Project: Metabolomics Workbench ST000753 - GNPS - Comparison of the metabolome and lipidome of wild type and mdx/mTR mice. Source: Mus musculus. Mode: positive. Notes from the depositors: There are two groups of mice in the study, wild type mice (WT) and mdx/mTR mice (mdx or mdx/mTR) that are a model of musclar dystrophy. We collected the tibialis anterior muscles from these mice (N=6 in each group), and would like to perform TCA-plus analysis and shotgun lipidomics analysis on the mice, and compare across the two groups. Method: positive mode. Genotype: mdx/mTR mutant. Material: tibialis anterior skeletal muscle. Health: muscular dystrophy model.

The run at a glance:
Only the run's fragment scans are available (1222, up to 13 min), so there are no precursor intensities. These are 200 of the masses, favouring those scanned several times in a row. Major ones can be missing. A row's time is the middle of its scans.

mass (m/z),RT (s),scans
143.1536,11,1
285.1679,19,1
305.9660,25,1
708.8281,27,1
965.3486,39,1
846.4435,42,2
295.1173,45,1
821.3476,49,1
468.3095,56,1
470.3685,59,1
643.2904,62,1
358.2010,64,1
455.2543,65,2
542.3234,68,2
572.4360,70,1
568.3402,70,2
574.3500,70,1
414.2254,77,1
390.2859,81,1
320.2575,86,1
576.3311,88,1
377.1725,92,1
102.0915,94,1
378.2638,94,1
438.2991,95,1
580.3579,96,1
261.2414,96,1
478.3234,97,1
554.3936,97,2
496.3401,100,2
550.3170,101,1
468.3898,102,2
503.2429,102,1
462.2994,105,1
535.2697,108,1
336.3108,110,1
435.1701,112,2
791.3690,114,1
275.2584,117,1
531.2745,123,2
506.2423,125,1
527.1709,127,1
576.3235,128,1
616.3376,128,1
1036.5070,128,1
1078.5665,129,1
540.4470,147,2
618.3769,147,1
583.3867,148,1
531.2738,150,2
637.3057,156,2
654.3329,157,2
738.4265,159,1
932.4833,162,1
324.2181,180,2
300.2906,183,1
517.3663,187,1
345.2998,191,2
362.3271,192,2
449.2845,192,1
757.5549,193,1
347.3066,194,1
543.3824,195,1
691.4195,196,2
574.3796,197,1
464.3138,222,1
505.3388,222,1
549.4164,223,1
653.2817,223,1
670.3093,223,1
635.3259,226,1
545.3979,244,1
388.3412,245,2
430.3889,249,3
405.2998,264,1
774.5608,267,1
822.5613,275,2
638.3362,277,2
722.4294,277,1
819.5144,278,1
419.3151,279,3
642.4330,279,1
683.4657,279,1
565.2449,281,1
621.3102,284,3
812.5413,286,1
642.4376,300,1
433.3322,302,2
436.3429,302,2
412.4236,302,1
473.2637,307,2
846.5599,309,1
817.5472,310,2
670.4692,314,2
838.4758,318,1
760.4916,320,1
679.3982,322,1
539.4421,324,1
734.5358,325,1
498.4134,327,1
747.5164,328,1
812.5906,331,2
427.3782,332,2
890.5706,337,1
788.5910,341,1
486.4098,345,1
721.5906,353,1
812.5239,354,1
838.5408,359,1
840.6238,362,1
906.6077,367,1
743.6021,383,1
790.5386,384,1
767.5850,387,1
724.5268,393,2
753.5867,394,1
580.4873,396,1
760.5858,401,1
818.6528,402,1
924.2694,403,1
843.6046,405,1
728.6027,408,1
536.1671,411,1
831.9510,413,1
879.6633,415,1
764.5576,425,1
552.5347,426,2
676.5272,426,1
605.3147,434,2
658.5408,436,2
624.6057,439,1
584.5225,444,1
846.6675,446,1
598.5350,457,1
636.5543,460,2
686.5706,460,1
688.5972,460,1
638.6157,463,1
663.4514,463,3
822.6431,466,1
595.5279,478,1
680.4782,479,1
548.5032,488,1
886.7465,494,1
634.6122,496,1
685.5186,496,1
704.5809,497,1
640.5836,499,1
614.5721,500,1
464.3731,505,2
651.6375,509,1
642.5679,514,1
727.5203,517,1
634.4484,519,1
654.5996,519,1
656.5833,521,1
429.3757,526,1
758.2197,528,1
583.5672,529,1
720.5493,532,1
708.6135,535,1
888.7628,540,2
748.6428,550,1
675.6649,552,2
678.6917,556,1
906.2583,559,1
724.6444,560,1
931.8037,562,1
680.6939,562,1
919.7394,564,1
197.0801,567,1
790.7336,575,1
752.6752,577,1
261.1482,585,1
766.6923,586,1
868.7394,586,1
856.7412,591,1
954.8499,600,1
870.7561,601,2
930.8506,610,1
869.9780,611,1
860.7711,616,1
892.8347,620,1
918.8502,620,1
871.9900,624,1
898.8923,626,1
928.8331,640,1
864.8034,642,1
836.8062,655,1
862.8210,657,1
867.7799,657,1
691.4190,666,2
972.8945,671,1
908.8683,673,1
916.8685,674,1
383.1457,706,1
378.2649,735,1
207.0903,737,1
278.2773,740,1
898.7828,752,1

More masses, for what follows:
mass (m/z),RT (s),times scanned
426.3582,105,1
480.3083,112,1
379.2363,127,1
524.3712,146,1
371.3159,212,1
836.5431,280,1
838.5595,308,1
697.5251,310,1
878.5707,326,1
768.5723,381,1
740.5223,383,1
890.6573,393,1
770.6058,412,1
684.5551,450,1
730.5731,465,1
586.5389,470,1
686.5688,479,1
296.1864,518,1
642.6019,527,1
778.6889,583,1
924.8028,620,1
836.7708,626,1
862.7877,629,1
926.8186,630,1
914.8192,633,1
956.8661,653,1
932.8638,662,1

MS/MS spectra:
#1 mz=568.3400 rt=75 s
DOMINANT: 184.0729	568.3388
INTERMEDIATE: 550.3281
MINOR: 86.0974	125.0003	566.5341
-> LPC 22:6, C30H50NO7P, [M+H]+ (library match).
Fragment ions: 568.3388 = C30H51NO7P+ (precursor); 184.0729 = C5H15NO4P+; 125.0003 = C2H6O4P+; 86.0974 = C5H12N+

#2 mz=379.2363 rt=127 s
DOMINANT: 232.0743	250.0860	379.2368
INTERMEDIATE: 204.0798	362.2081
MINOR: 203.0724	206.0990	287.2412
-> C24H27NO2, seen as [M+NH4]+; assigned to Octocrylene, CCCCC(CC)COC(=O)C(C#N)=C(c1ccccc1)c1ccccc1. Confidence 0.94.
Fragment ions: 379.2368 = C24H31N2O2+ (precursor); 362.2081 = C24H28NO2+ (NH3 lost); 250.0860 = C16H12NO2+ (piece *OC(=O)C(C#N)=C(c1ccccc1)c1ccccc1); 204.0798 = C15H10N+ (piece *C(C#N)=C(c1ccccc1)c1ccccc1)
Ranked candidates for C24H27NO2 [M+NH4]+: 0.94 Octocrylene, CCCCC(CC)COC(=O)C(C#N)=C(c1ccccc1)c1ccccc1; 0.06 other

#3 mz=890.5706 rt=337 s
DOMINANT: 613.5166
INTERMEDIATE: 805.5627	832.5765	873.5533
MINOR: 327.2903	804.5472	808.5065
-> PI 37:4, C46H81O13P, [M+NH4]+; phosphatidylinositol by its class-specific fragments.
Fragment ions: 873.5533 = C46H82O13P+ (NH3 lost); 613.5166 = C40H69O4+; 327.2903 = C20H39O3+

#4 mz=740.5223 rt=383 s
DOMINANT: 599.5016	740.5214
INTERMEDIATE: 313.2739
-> PE 36:4, C41H74NO8P, [M+H]+; phosphatidylethanolamine by its class-specific fragments. Sum composition; the individual chains are not resolved.
Fragment ions: 740.5214 = C41H75NO8P+ (precursor); 599.5016 = C39H67O4+ (C2H8NO4P lost); 313.2739 = C19H37O3+

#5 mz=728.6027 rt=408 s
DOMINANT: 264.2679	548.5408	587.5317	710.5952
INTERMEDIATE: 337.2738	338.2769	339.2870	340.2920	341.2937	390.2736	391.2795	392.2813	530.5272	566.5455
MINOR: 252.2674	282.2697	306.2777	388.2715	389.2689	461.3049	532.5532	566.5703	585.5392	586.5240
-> [M+H]+ of HexCer 18:1;O2/18:0, C42H81NO8 (rule-based lipid annotation).
Fragment ions: 710.5952 = C42H80NO7+ (H2O lost); 566.5455 = C36H72NO3+ (C6H10O5 lost); 548.5408 = C36H70NO2+ (C6H12O6 lost); 530.5272 = C36H68NO+ (C6H14O7 lost); 392.2813 = C23H38NO4+; 389.2689 = C24H37O4+; 339.2870 = C21H39O3+; 337.2738 = C21H37O3+; 264.2679 = C18H34N+

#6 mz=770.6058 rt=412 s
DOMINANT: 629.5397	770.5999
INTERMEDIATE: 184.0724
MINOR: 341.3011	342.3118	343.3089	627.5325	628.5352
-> Lipid: PC O-36:3 (C44H84NO7P, [M+H]+). Sum composition; the individual chains are not resolved.
Fragment ions: 770.5999 = C44H85NO7P+ (precursor); 627.5325 = C41H71O4+; 184.0724 = C5H15NO4P+

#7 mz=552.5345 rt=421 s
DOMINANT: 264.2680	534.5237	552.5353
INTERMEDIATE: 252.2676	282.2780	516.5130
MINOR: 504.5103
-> Fragments are those of a ceramide. Mass fits Cer 18:1;O2/17:0, C35H69NO3, as [M+H]+. Double-bond positions are not determined.
Fragment ions: 552.5353 = C35H70NO3+ (precursor); 534.5237 = C35H68NO2+ (H2O lost); 516.5130 = C35H66NO+ (2 H2O lost); 282.2780 = C18H36NO+; 264.2680 = C18H34N+; 252.2676 = C17H34N+

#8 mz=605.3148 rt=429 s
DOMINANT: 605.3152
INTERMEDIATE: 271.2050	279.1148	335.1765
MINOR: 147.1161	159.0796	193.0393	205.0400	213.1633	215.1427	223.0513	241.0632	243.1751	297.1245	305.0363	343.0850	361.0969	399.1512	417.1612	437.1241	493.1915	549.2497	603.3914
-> C33H50O6P2, seen as [M+H]+. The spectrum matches Bis (2,4-di-tert-butylphenyl) pentaerythritol diphosphite, CC(C)(C)c1ccc(OP2OCC3(CO2)COP(Oc2ccc(C(C)(C)C)cc2C(C)(C)C)OC3)c(C(C)(C)C)c1 (MSI level 2).
Fragment ions: 605.3152 = C33H51O6P2+ (precursor); 271.2050 = C19H27O+; 243.1751 = C17H23O+; 223.0513 = C11H12O3P+; 215.1427 = C15H19O+; 213.1633 = C16H21+; 159.0796 = C11H11O+

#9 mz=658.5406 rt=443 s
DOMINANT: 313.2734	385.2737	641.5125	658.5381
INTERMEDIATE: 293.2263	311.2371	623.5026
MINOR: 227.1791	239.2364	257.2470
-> DG 16:0_22:6, C41H68O5, [M+NH4]+; diacylglycerol by its class-specific fragments. Double-bond positions are not determined.
Fragment ions: 658.5381 = C41H72NO5+ (precursor); 641.5125 = C41H69O5+ (NH3 lost); 623.5026 = C41H67O4+ (H2O + NH3 lost); 385.2737 = C25H37O3+; 313.2734 = C19H37O3+; 311.2371 = C22H31O+; 293.2263 = C22H29+

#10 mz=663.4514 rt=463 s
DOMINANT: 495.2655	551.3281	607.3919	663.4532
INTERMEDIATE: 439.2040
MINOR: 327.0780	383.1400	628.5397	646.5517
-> Level 2: Tris(2,4-di-tert-butylphenyl)phosphate | C42H63O4P | [M+H]+ | CC(C)(C)c1ccc(OP(=O)(Oc2ccc(C(C)(C)C)cc2C(C)(C)C)Oc2ccc(C(C)(C)C)cc2C(C)(C)C)c(C(C)(C)C)c1 Isomers are not excluded.
Fragment ions: 663.4532 = C42H64O4P+ (precursor); 607.3919 = C38H56O4P+ (C4H8 lost); 551.3281 = C34H48O4P+ (C8H16 lost); 495.2655 = C30H40O4P+ (C12H24 lost); 439.2040 = C26H32O4P+; 383.1400 = C22H24O4P+

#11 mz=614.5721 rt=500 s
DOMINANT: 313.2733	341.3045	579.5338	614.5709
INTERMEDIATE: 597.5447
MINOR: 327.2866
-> Fragments are those of a diacylglycerol. Mass fits DG 16:0_18:0, C37H72O5, as [M+NH4]+.
Fragment ions: 614.5709 = C37H76NO5+ (precursor); 597.5447 = C37H73O5+ (NH3 lost); 579.5338 = C37H71O4+ (H2O + NH3 lost); 341.3045 = C21H41O3+; 313.2733 = C19H37O3+

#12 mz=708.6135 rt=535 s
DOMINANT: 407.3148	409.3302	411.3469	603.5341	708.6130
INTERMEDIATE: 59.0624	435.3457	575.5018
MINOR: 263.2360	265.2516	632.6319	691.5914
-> Level 3: TG 40:2 | C43H78O6 | [M+NH4]+.
Fragment ions: 708.6130 = C43H82NO6+ (precursor); 691.5914 = C43H79O6+ (NH3 lost); 603.5341 = C39H71O4+ (C4H11NO2 lost); 575.5018 = C37H67O4+ (C6H15NO2 lost); 435.3457 = C27H47O4+; 411.3469 = C25H47O4+; 409.3302 = C25H45O4+; 407.3148 = C25H43O4+

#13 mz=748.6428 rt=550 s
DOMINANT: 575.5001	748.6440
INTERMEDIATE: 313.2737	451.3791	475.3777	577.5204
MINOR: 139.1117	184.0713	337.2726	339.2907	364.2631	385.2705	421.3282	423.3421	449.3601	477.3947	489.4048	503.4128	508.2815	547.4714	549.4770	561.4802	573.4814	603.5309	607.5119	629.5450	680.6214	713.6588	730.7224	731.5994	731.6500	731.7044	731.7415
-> Lipid: TG 43:3 (C46H82O6, [M+NH4]+).
Fragment ions: 748.6440 = C46H86NO6+ (precursor); 680.6214 = C42H82NO5+ (C4H4O lost); 629.5450 = C41H73O4+ (C5H13NO2 lost); 577.5204 = C37H69O4+ (C9H17NO2 lost); 575.5001 = C37H67O4+ (C9H19NO2 lost); 547.4714 = C35H63O4+; 477.3947 = C30H53O4+; 475.3777 = C30H51O4+; 451.3791 = C28H51O4+; 449.3601 = C28H49O4+; 421.3282 = C26H45O4+; 385.2705 = C25H37O3+; 364.2631 = C25H34NO+; 337.2726 = C21H37O3+; 313.2737 = C19H37O3+; 139.1117 = C9H15O+

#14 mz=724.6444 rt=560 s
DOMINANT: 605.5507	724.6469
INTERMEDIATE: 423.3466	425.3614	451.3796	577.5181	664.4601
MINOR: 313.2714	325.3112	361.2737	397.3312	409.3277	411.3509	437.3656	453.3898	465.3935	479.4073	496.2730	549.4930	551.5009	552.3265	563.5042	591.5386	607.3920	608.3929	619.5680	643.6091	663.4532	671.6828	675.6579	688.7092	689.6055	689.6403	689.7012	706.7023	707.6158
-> Lipid: TG 41:1 (C44H82O6, [M+NH4]+). Sum composition; the individual chains are not resolved.
Fragment ions: 724.6469 = C44H86NO6+ (precursor); 707.6158 = C44H83O6+ (NH3 lost); 605.5507 = C39H73O4+ (C5H13NO2 lost); 591.5386 = C41H69NO+•; 577.5181 = C37H69O4+ (C7H17NO2 lost); 563.5042 = C36H67O4+ (C8H19NO2 lost); 551.5009 = C35H67O4+ (C9H19NO2 lost); 479.4073 = C30H55O4+; 465.3935 = C29H53O4+; 453.3898 = C28H53O4+; 451.3796 = C28H51O4+; 425.3614 = C26H49O4+; 423.3466 = C26H47O4+; 409.3277 = C25H45O4+; 397.3312 = C24H45O4+; 361.2737 = C23H37O3+; 313.2714 = C19H37O3+

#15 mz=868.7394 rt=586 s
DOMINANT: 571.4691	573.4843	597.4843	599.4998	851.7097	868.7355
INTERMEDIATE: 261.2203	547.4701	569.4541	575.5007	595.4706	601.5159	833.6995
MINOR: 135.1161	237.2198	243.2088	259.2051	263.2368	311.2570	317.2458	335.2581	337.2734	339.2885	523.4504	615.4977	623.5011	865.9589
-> [M+NH4]+ of TG 52:6, C55H94O6 (rule-based lipid annotation).
Fragment ions: 868.7355 = C55H98NO6+ (precursor); 851.7097 = C55H95O6+ (NH3 lost); 833.6995 = C55H93O5+ (H2O + NH3 lost); 601.5159 = C39H69O4+; 599.4998 = C39H67O4+; 597.4843 = C39H65O4+; 595.4706 = C39H63O4+; 575.5007 = C37H67O4+; 573.4843 = C37H65O4+; 571.4691 = C37H63O4+; 569.4541 = C37H61O4+; 547.4701 = C35H63O4+; 337.2734 = C21H37O3+; 317.2458 = C21H33O2+; 311.2570 = C19H35O3+; 263.2368 = C18H31O+; 261.2203 = C18H29O+

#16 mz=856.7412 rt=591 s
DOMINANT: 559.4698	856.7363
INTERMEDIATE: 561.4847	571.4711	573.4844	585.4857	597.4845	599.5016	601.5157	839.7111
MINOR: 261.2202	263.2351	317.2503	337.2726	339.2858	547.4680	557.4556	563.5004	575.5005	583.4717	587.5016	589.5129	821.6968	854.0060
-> Lipid: TG 51:5 (C54H94O6, [M+NH4]+). Only the total of carbons and double bonds is known.
Fragment ions: 856.7363 = C54H98NO6+ (precursor); 839.7111 = C54H95O6+ (NH3 lost); 821.6968 = C54H93O5+ (H2O + NH3 lost); 601.5157 = C39H69O4+; 599.5016 = C39H67O4+; 597.4845 = C39H65O4+; 587.5016 = C38H67O4+; 585.4857 = C38H65O4+; 583.4717 = C38H63O4+; 575.5005 = C37H67O4+; 573.4844 = C37H65O4+; 571.4711 = C37H63O4+; 561.4847 = C36H65O4+; 559.4698 = C36H63O4+; 557.4556 = C36H61O4+; 337.2726 = C21H37O3+; 261.2202 = C18H29O+

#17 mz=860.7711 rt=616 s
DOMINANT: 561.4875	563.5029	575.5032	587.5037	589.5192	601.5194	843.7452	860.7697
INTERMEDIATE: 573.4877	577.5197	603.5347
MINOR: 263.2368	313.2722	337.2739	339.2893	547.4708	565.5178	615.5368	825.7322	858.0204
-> [M+NH4]+ of TG 51:3, C54H98O6 (rule-based lipid annotation). Only the total of carbons and double bonds is known.
Fragment ions: 860.7697 = C54H102NO6+ (precursor); 843.7452 = C54H99O6+ (NH3 lost); 825.7322 = C54H97O5+ (H2O + NH3 lost); 603.5347 = C39H71O4+; 601.5194 = C39H69O4+; 589.5192 = C38H69O4+; 587.5037 = C38H67O4+; 577.5197 = C37H69O4+; 575.5032 = C37H67O4+; 573.4877 = C37H65O4+; 563.5029 = C36H67O4+; 561.4875 = C36H65O4+; 547.4708 = C35H63O4+; 263.2368 = C18H31O+

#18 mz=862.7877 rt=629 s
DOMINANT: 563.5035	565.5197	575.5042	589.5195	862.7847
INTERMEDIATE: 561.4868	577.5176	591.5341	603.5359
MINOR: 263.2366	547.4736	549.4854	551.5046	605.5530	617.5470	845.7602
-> [M+NH4]+ of TG 51:2, C54H100O6 (rule-based lipid annotation). Sum composition; the individual chains are not resolved.
Fragment ions: 862.7847 = C54H104NO6+ (precursor); 845.7602 = C54H101O6+ (NH3 lost); 605.5530 = C39H73O4+; 603.5359 = C39H71O4+; 591.5341 = C38H71O4+; 589.5195 = C38H69O4+; 577.5176 = C37H69O4+; 575.5042 = C37H67O4+; 565.5197 = C36H69O4+; 563.5035 = C36H67O4+; 561.4868 = C36H65O4+; 549.4854 = C35H65O4+

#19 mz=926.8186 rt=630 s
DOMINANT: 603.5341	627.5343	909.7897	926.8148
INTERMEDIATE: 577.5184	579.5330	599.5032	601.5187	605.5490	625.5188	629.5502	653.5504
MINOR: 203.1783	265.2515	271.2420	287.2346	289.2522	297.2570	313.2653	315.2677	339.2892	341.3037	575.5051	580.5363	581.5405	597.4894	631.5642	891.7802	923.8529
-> Lipid: TG 56:5 (C59H104O6, [M+NH4]+). Sum composition; the individual chains are not resolved.
Fragment ions: 926.8148 = C59H108NO6+ (precursor); 909.7897 = C59H105O6+ (NH3 lost); 891.7802 = C59H103O5+ (H2O + NH3 lost); 653.5504 = C43H73O4+; 631.5642 = C41H75O4+; 629.5502 = C41H73O4+; 627.5343 = C41H71O4+; 625.5188 = C41H69O4+; 605.5490 = C39H73O4+; 603.5341 = C39H71O4+; 601.5187 = C39H69O4+; 599.5032 = C39H67O4+; 579.5330 = C37H71O4+; 577.5184 = C37H69O4+; 339.2892 = C21H39O3+; 315.2677 = C22H35O+; 289.2522 = C20H33O+

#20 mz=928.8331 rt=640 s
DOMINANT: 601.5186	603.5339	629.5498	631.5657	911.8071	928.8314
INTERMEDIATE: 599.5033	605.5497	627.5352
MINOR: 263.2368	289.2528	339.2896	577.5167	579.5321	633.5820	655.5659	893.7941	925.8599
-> [M+NH4]+ of TG 56:4, C59H106O6 (rule-based lipid annotation).
Fragment ions: 928.8314 = C59H110NO6+ (precursor); 911.8071 = C59H107O6+ (NH3 lost); 893.7941 = C59H105O5+ (H2O + NH3 lost); 655.5659 = C43H75O4+; 633.5820 = C41H77O4+; 631.5657 = C41H75O4+; 629.5498 = C41H73O4+; 627.5352 = C41H71O4+; 605.5497 = C39H73O4+; 603.5339 = C39H71O4+; 601.5186 = C39H69O4+; 599.5033 = C39H67O4+; 577.5167 = C37H69O4+

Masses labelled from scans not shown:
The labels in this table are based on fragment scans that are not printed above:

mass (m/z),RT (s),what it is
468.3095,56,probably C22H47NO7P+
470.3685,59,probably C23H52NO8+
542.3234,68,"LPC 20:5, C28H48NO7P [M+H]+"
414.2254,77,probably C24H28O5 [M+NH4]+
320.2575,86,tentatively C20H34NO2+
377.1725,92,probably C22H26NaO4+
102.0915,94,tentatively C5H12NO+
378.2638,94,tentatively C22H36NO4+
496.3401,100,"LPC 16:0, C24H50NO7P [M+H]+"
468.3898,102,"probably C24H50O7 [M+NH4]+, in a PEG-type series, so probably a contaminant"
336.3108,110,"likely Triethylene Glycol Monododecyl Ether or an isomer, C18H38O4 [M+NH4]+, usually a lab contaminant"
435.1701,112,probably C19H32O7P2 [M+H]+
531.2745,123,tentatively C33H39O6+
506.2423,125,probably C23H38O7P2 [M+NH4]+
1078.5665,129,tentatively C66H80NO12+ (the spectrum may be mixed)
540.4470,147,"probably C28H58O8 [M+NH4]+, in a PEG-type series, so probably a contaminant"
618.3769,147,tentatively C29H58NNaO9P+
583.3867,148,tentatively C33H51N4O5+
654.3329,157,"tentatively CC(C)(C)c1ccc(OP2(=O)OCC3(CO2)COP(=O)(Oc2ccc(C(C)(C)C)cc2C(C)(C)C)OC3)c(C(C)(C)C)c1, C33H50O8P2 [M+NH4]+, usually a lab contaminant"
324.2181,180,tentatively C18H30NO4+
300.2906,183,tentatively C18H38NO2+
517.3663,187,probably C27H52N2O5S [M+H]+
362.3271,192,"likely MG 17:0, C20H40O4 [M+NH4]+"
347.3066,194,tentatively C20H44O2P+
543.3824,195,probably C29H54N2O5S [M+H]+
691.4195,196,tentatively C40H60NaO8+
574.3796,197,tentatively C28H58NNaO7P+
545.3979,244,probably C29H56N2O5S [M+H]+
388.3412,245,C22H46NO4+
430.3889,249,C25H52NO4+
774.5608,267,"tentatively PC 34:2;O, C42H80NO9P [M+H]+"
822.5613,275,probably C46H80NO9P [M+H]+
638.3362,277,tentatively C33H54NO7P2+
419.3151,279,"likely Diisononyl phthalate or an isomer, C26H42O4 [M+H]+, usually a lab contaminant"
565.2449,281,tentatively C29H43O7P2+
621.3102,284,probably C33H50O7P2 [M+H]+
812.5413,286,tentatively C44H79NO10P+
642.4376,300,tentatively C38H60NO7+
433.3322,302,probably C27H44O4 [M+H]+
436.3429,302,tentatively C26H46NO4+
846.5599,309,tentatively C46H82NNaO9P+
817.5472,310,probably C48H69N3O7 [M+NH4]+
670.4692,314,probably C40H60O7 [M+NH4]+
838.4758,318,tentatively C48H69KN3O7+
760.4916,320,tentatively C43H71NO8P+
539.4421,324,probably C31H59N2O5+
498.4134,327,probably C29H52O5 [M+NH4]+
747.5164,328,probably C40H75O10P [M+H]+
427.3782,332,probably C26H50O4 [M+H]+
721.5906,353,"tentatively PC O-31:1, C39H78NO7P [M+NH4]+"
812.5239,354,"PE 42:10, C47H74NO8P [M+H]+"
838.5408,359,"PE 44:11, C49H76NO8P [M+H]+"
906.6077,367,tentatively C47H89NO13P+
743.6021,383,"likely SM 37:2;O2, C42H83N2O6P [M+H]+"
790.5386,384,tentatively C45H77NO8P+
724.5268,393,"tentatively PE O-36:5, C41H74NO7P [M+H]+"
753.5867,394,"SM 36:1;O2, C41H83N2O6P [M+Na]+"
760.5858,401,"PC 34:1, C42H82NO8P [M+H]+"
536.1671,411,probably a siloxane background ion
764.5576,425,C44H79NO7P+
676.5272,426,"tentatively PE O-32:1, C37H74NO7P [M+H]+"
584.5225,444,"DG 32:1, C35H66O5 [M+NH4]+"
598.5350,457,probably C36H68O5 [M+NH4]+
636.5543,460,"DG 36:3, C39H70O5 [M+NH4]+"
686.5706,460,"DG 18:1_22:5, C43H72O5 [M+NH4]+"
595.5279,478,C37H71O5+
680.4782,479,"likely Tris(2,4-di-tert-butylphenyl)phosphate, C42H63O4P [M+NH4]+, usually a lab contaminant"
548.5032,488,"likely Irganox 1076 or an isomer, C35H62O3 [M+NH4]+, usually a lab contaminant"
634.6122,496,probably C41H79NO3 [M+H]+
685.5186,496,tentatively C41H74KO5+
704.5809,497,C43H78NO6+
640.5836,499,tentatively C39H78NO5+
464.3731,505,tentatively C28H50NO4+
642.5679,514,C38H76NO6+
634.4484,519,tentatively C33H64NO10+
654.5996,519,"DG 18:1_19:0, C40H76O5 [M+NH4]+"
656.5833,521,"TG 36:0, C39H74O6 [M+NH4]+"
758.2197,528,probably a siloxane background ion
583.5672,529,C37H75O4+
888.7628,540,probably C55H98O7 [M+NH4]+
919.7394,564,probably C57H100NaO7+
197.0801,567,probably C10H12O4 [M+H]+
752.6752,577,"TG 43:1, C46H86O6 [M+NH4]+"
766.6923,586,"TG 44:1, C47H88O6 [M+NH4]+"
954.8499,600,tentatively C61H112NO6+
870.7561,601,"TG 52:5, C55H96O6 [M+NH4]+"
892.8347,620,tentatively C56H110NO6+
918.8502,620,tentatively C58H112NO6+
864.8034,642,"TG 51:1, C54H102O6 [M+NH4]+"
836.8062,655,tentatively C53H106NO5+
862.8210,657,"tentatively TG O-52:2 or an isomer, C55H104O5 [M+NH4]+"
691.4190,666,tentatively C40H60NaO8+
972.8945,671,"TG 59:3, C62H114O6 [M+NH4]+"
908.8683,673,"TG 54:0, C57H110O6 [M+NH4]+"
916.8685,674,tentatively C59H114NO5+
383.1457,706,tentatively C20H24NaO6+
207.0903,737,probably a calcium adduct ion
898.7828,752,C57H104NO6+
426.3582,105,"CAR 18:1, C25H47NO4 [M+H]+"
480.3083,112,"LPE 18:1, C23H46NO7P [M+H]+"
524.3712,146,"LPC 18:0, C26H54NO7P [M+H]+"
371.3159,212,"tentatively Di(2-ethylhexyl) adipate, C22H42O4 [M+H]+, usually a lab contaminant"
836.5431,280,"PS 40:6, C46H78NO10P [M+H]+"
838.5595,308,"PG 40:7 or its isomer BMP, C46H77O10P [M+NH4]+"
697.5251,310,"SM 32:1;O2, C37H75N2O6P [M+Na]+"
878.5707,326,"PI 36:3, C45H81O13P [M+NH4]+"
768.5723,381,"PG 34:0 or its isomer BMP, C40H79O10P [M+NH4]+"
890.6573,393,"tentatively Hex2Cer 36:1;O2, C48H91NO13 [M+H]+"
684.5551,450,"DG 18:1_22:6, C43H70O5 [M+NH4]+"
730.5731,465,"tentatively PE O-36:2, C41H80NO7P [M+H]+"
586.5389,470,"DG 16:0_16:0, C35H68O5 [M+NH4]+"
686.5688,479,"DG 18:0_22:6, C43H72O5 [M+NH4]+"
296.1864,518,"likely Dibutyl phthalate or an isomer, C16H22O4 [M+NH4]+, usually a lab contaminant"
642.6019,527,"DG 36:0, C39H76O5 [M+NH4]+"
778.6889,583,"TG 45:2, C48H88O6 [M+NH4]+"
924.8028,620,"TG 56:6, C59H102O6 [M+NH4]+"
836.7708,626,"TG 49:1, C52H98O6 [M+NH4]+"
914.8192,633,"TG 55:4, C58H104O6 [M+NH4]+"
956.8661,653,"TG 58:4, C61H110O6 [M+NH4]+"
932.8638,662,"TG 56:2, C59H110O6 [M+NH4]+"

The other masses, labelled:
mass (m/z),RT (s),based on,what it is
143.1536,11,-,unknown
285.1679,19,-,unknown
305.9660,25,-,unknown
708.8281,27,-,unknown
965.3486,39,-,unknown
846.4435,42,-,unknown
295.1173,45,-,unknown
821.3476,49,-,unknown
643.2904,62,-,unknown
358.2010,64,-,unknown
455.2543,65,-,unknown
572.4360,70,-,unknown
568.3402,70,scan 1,"putatively LPC 22:6, C30H50NO7P [M+H]+"
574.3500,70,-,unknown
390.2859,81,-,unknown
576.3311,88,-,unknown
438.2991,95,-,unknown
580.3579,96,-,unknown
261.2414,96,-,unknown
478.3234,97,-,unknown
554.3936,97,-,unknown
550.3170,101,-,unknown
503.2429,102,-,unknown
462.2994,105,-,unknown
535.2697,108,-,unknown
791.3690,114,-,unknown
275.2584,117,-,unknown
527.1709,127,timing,probably [M+K]+ of the molecule that gives 506.2423 (C23H38O7P2)
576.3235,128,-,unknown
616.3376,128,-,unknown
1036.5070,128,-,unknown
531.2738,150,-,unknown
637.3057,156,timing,"probably [M+H]+ of the molecule that gives 654.3329 (C33H50O8P2), usually a lab contaminant"
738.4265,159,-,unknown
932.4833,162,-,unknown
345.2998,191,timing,probably [M+H]+ of the molecule that gives 362.3271 (likely MG 17:0)
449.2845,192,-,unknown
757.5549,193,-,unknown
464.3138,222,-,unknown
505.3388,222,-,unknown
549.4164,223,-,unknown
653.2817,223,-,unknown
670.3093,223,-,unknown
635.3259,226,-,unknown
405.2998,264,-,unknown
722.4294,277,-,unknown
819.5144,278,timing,probably [M+H-NH3]+ of the molecule that gives 836.5431 (PS 40:6)
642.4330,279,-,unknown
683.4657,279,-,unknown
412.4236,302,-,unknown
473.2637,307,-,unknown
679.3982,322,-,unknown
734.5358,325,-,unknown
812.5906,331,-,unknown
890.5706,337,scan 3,"PI 37:4, C46H81O13P [M+NH4]+"
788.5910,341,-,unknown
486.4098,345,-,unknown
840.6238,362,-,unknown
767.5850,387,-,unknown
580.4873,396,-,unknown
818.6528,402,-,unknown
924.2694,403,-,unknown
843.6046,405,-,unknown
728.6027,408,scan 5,"HexCer 18:1;O2/18:0, C42H81NO8 [M+H]+"
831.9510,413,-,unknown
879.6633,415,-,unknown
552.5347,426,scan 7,"Cer 18:1;O2/17:0, C35H69NO3 [M+H]+"
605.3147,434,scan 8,"putatively Bis (2,4-di-tert-butylphenyl) pentaerythritol diphosphite, C33H50O6P2 [M+H]+, usually a lab contaminant"
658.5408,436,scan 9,"DG 16:0_22:6, C41H68O5 [M+NH4]+"
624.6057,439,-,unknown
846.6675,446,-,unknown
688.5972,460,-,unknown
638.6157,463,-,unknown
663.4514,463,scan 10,"putatively Tris(2,4-di-tert-butylphenyl)phosphate, C42H63O4P [M+H]+, usually a lab contaminant"
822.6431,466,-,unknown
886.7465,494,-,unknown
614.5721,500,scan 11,"DG 16:0_18:0, C37H72O5 [M+NH4]+"
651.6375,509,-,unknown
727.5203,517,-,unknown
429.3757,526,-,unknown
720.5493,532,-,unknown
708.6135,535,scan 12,"TG 40:2, C43H78O6 [M+NH4]+"
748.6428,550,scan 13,"TG 43:3, C46H82O6 [M+NH4]+"
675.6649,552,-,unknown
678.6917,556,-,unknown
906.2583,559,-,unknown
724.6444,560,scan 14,"TG 41:1, C44H82O6 [M+NH4]+"
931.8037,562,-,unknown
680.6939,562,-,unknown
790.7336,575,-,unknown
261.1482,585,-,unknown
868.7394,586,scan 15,"TG 52:6, C55H94O6 [M+NH4]+"
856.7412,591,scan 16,"TG 51:5, C54H94O6 [M+NH4]+"
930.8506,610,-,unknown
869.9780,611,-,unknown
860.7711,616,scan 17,"TG 51:3, C54H98O6 [M+NH4]+"
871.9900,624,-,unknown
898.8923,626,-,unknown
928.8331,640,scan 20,"TG 56:4, C59H106O6 [M+NH4]+"
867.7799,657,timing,probably [M+Na]+ of the molecule that gives 862.8210 (tentatively TG O-52:2 or an isomer)
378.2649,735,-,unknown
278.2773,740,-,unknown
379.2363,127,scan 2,"Octocrylene, C24H27NO2 [M+NH4]+, usually a lab contaminant"
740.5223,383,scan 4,"PE 36:4, C41H74NO8P [M+H]+"
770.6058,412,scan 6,"PC O-36:3, C44H84NO7P [M+H]+"
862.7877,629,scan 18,"TG 51:2, C54H100O6 [M+NH4]+"
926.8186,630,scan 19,"TG 56:5, C59H104O6 [M+NH4]+"

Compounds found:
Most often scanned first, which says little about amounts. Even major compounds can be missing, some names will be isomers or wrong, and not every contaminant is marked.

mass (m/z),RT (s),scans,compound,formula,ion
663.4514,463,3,"putatively Tris(2,4-di-tert-butylphenyl)phosphate, usually a lab contaminant",C42H63O4P,[M+H]+
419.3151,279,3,"likely Diisononyl phthalate or an isomer, usually a lab contaminant",C26H42O4,[M+H]+
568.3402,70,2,putatively LPC 22:6,C30H50NO7P,[M+H]+
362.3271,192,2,likely MG 17:0,C20H40O4,[M+NH4]+
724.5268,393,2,tentatively PE O-36:5,C41H74NO7P,[M+H]+
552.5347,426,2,Cer 18:1;O2/17:0,C35H69NO3,[M+H]+
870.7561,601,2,TG 52:5,C55H96O6,[M+NH4]+
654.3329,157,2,"tentatively CC(C)(C)c1ccc(OP2(=O)OCC3(CO2)COP(=O)(Oc2ccc(C(C)(C)C)cc2C(C)(C)C)OC3)c(C(C)(C)C)c1, usually a lab contaminant",C33H50O8P2,[M+NH4]+
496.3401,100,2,LPC 16:0,C24H50NO7P,[M+H]+
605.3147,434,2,"putatively Bis (2,4-di-tert-butylphenyl) pentaerythritol diphosphite, usually a lab contaminant",C33H50O6P2,[M+H]+
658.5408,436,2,DG 16:0_22:6,C41H68O5,[M+NH4]+
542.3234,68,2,LPC 20:5,C28H48NO7P,[M+H]+
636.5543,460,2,DG 36:3,C39H70O5,[M+NH4]+
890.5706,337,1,PI 37:4,C46H81O13P,[M+NH4]+
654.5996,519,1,DG 18:1_19:0,C40H76O5,[M+NH4]+
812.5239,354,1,PE 42:10,C47H74NO8P,[M+H]+
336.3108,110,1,"likely Triethylene Glycol Monododecyl Ether or an isomer, usually a lab contaminant",C18H38O4,[M+NH4]+
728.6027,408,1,HexCer 18:1;O2/18:0,C42H81NO8,[M+H]+
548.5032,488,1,"likely Irganox 1076 or an isomer, usually a lab contaminant",C35H62O3,[M+NH4]+
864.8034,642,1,TG 51:1,C54H102O6,[M+NH4]+
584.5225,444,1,DG 32:1,C35H66O5,[M+NH4]+
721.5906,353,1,tentatively PC O-31:1,C39H78NO7P,[M+NH4]+
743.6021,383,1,likely SM 37:2;O2,C42H83N2O6P,[M+H]+
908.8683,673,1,TG 54:0,C57H110O6,[M+NH4]+
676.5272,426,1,tentatively PE O-32:1,C37H74NO7P,[M+H]+
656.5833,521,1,TG 36:0,C39H74O6,[M+NH4]+
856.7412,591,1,TG 51:5,C54H94O6,[M+NH4]+
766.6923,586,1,TG 44:1,C47H88O6,[M+NH4]+
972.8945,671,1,TG 59:3,C62H114O6,[M+NH4]+
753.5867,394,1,SM 36:1;O2,C41H83N2O6P,[M+Na]+
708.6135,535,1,TG 40:2,C43H78O6,[M+NH4]+
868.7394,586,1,TG 52:6,C55H94O6,[M+NH4]+
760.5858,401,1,PC 34:1,C42H82NO8P,[M+H]+
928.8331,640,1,TG 56:4,C59H106O6,[M+NH4]+
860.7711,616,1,TG 51:3,C54H98O6,[M+NH4]+
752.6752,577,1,TG 43:1,C46H86O6,[M+NH4]+
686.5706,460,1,DG 18:1_22:5,C43H72O5,[M+NH4]+
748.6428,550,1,TG 43:3,C46H82O6,[M+NH4]+
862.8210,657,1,tentatively TG O-52:2 or an isomer,C55H104O5,[M+NH4]+
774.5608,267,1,tentatively PC 34:2;O,C42H80NO9P,[M+H]+
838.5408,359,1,PE 44:11,C49H76NO8P,[M+H]+
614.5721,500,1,DG 16:0_18:0,C37H72O5,[M+NH4]+
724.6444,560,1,TG 41:1,C44H82O6,[M+NH4]+
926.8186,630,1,TG 56:5,C59H104O6,[M+NH4]+
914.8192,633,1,TG 55:4,C58H104O6,[M+NH4]+
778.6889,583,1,TG 45:2,C48H88O6,[M+NH4]+
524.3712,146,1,LPC 18:0,C26H54NO7P,[M+H]+
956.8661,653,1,TG 58:4,C61H110O6,[M+NH4]+
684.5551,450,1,DG 18:1_22:6,C43H70O5,[M+NH4]+
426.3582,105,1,CAR 18:1,C25H47NO4,[M+H]+
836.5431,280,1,PS 40:6,C46H78NO10P,[M+H]+
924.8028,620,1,TG 56:6,C59H102O6,[M+NH4]+
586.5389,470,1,DG 16:0_16:0,C35H68O5,[M+NH4]+
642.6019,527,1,DG 36:0,C39H76O5,[M+NH4]+
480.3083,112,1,LPE 18:1,C23H46NO7P,[M+H]+
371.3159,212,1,"tentatively Di(2-ethylhexyl) adipate, usually a lab contaminant",C22H42O4,[M+H]+
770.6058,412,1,PC O-36:3,C44H84NO7P,[M+H]+
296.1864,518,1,"likely Dibutyl phthalate or an isomer, usually a lab contaminant",C16H22O4,[M+NH4]+
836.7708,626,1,TG 49:1,C52H98O6,[M+NH4]+
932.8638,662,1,TG 56:2,C59H110O6,[M+NH4]+
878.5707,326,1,PI 36:3,C45H81O13P,[M+NH4]+
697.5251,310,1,SM 32:1;O2,C37H75N2O6P,[M+Na]+
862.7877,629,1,TG 51:2,C54H100O6,[M+NH4]+
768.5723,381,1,PG 34:0 or its isomer BMP,C40H79O10P,[M+NH4]+
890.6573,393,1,tentatively Hex2Cer 36:1;O2,C48H91NO13,[M+H]+
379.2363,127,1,"Octocrylene, usually a lab contaminant",C24H27NO2,[M+NH4]+
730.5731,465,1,tentatively PE O-36:2,C41H80NO7P,[M+H]+
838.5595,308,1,PG 40:7 or its isomer BMP,C46H77O10P,[M+NH4]+
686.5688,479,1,DG 18:0_22:6,C43H72O5,[M+NH4]+
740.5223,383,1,PE 36:4,C41H74NO8P,[M+H]+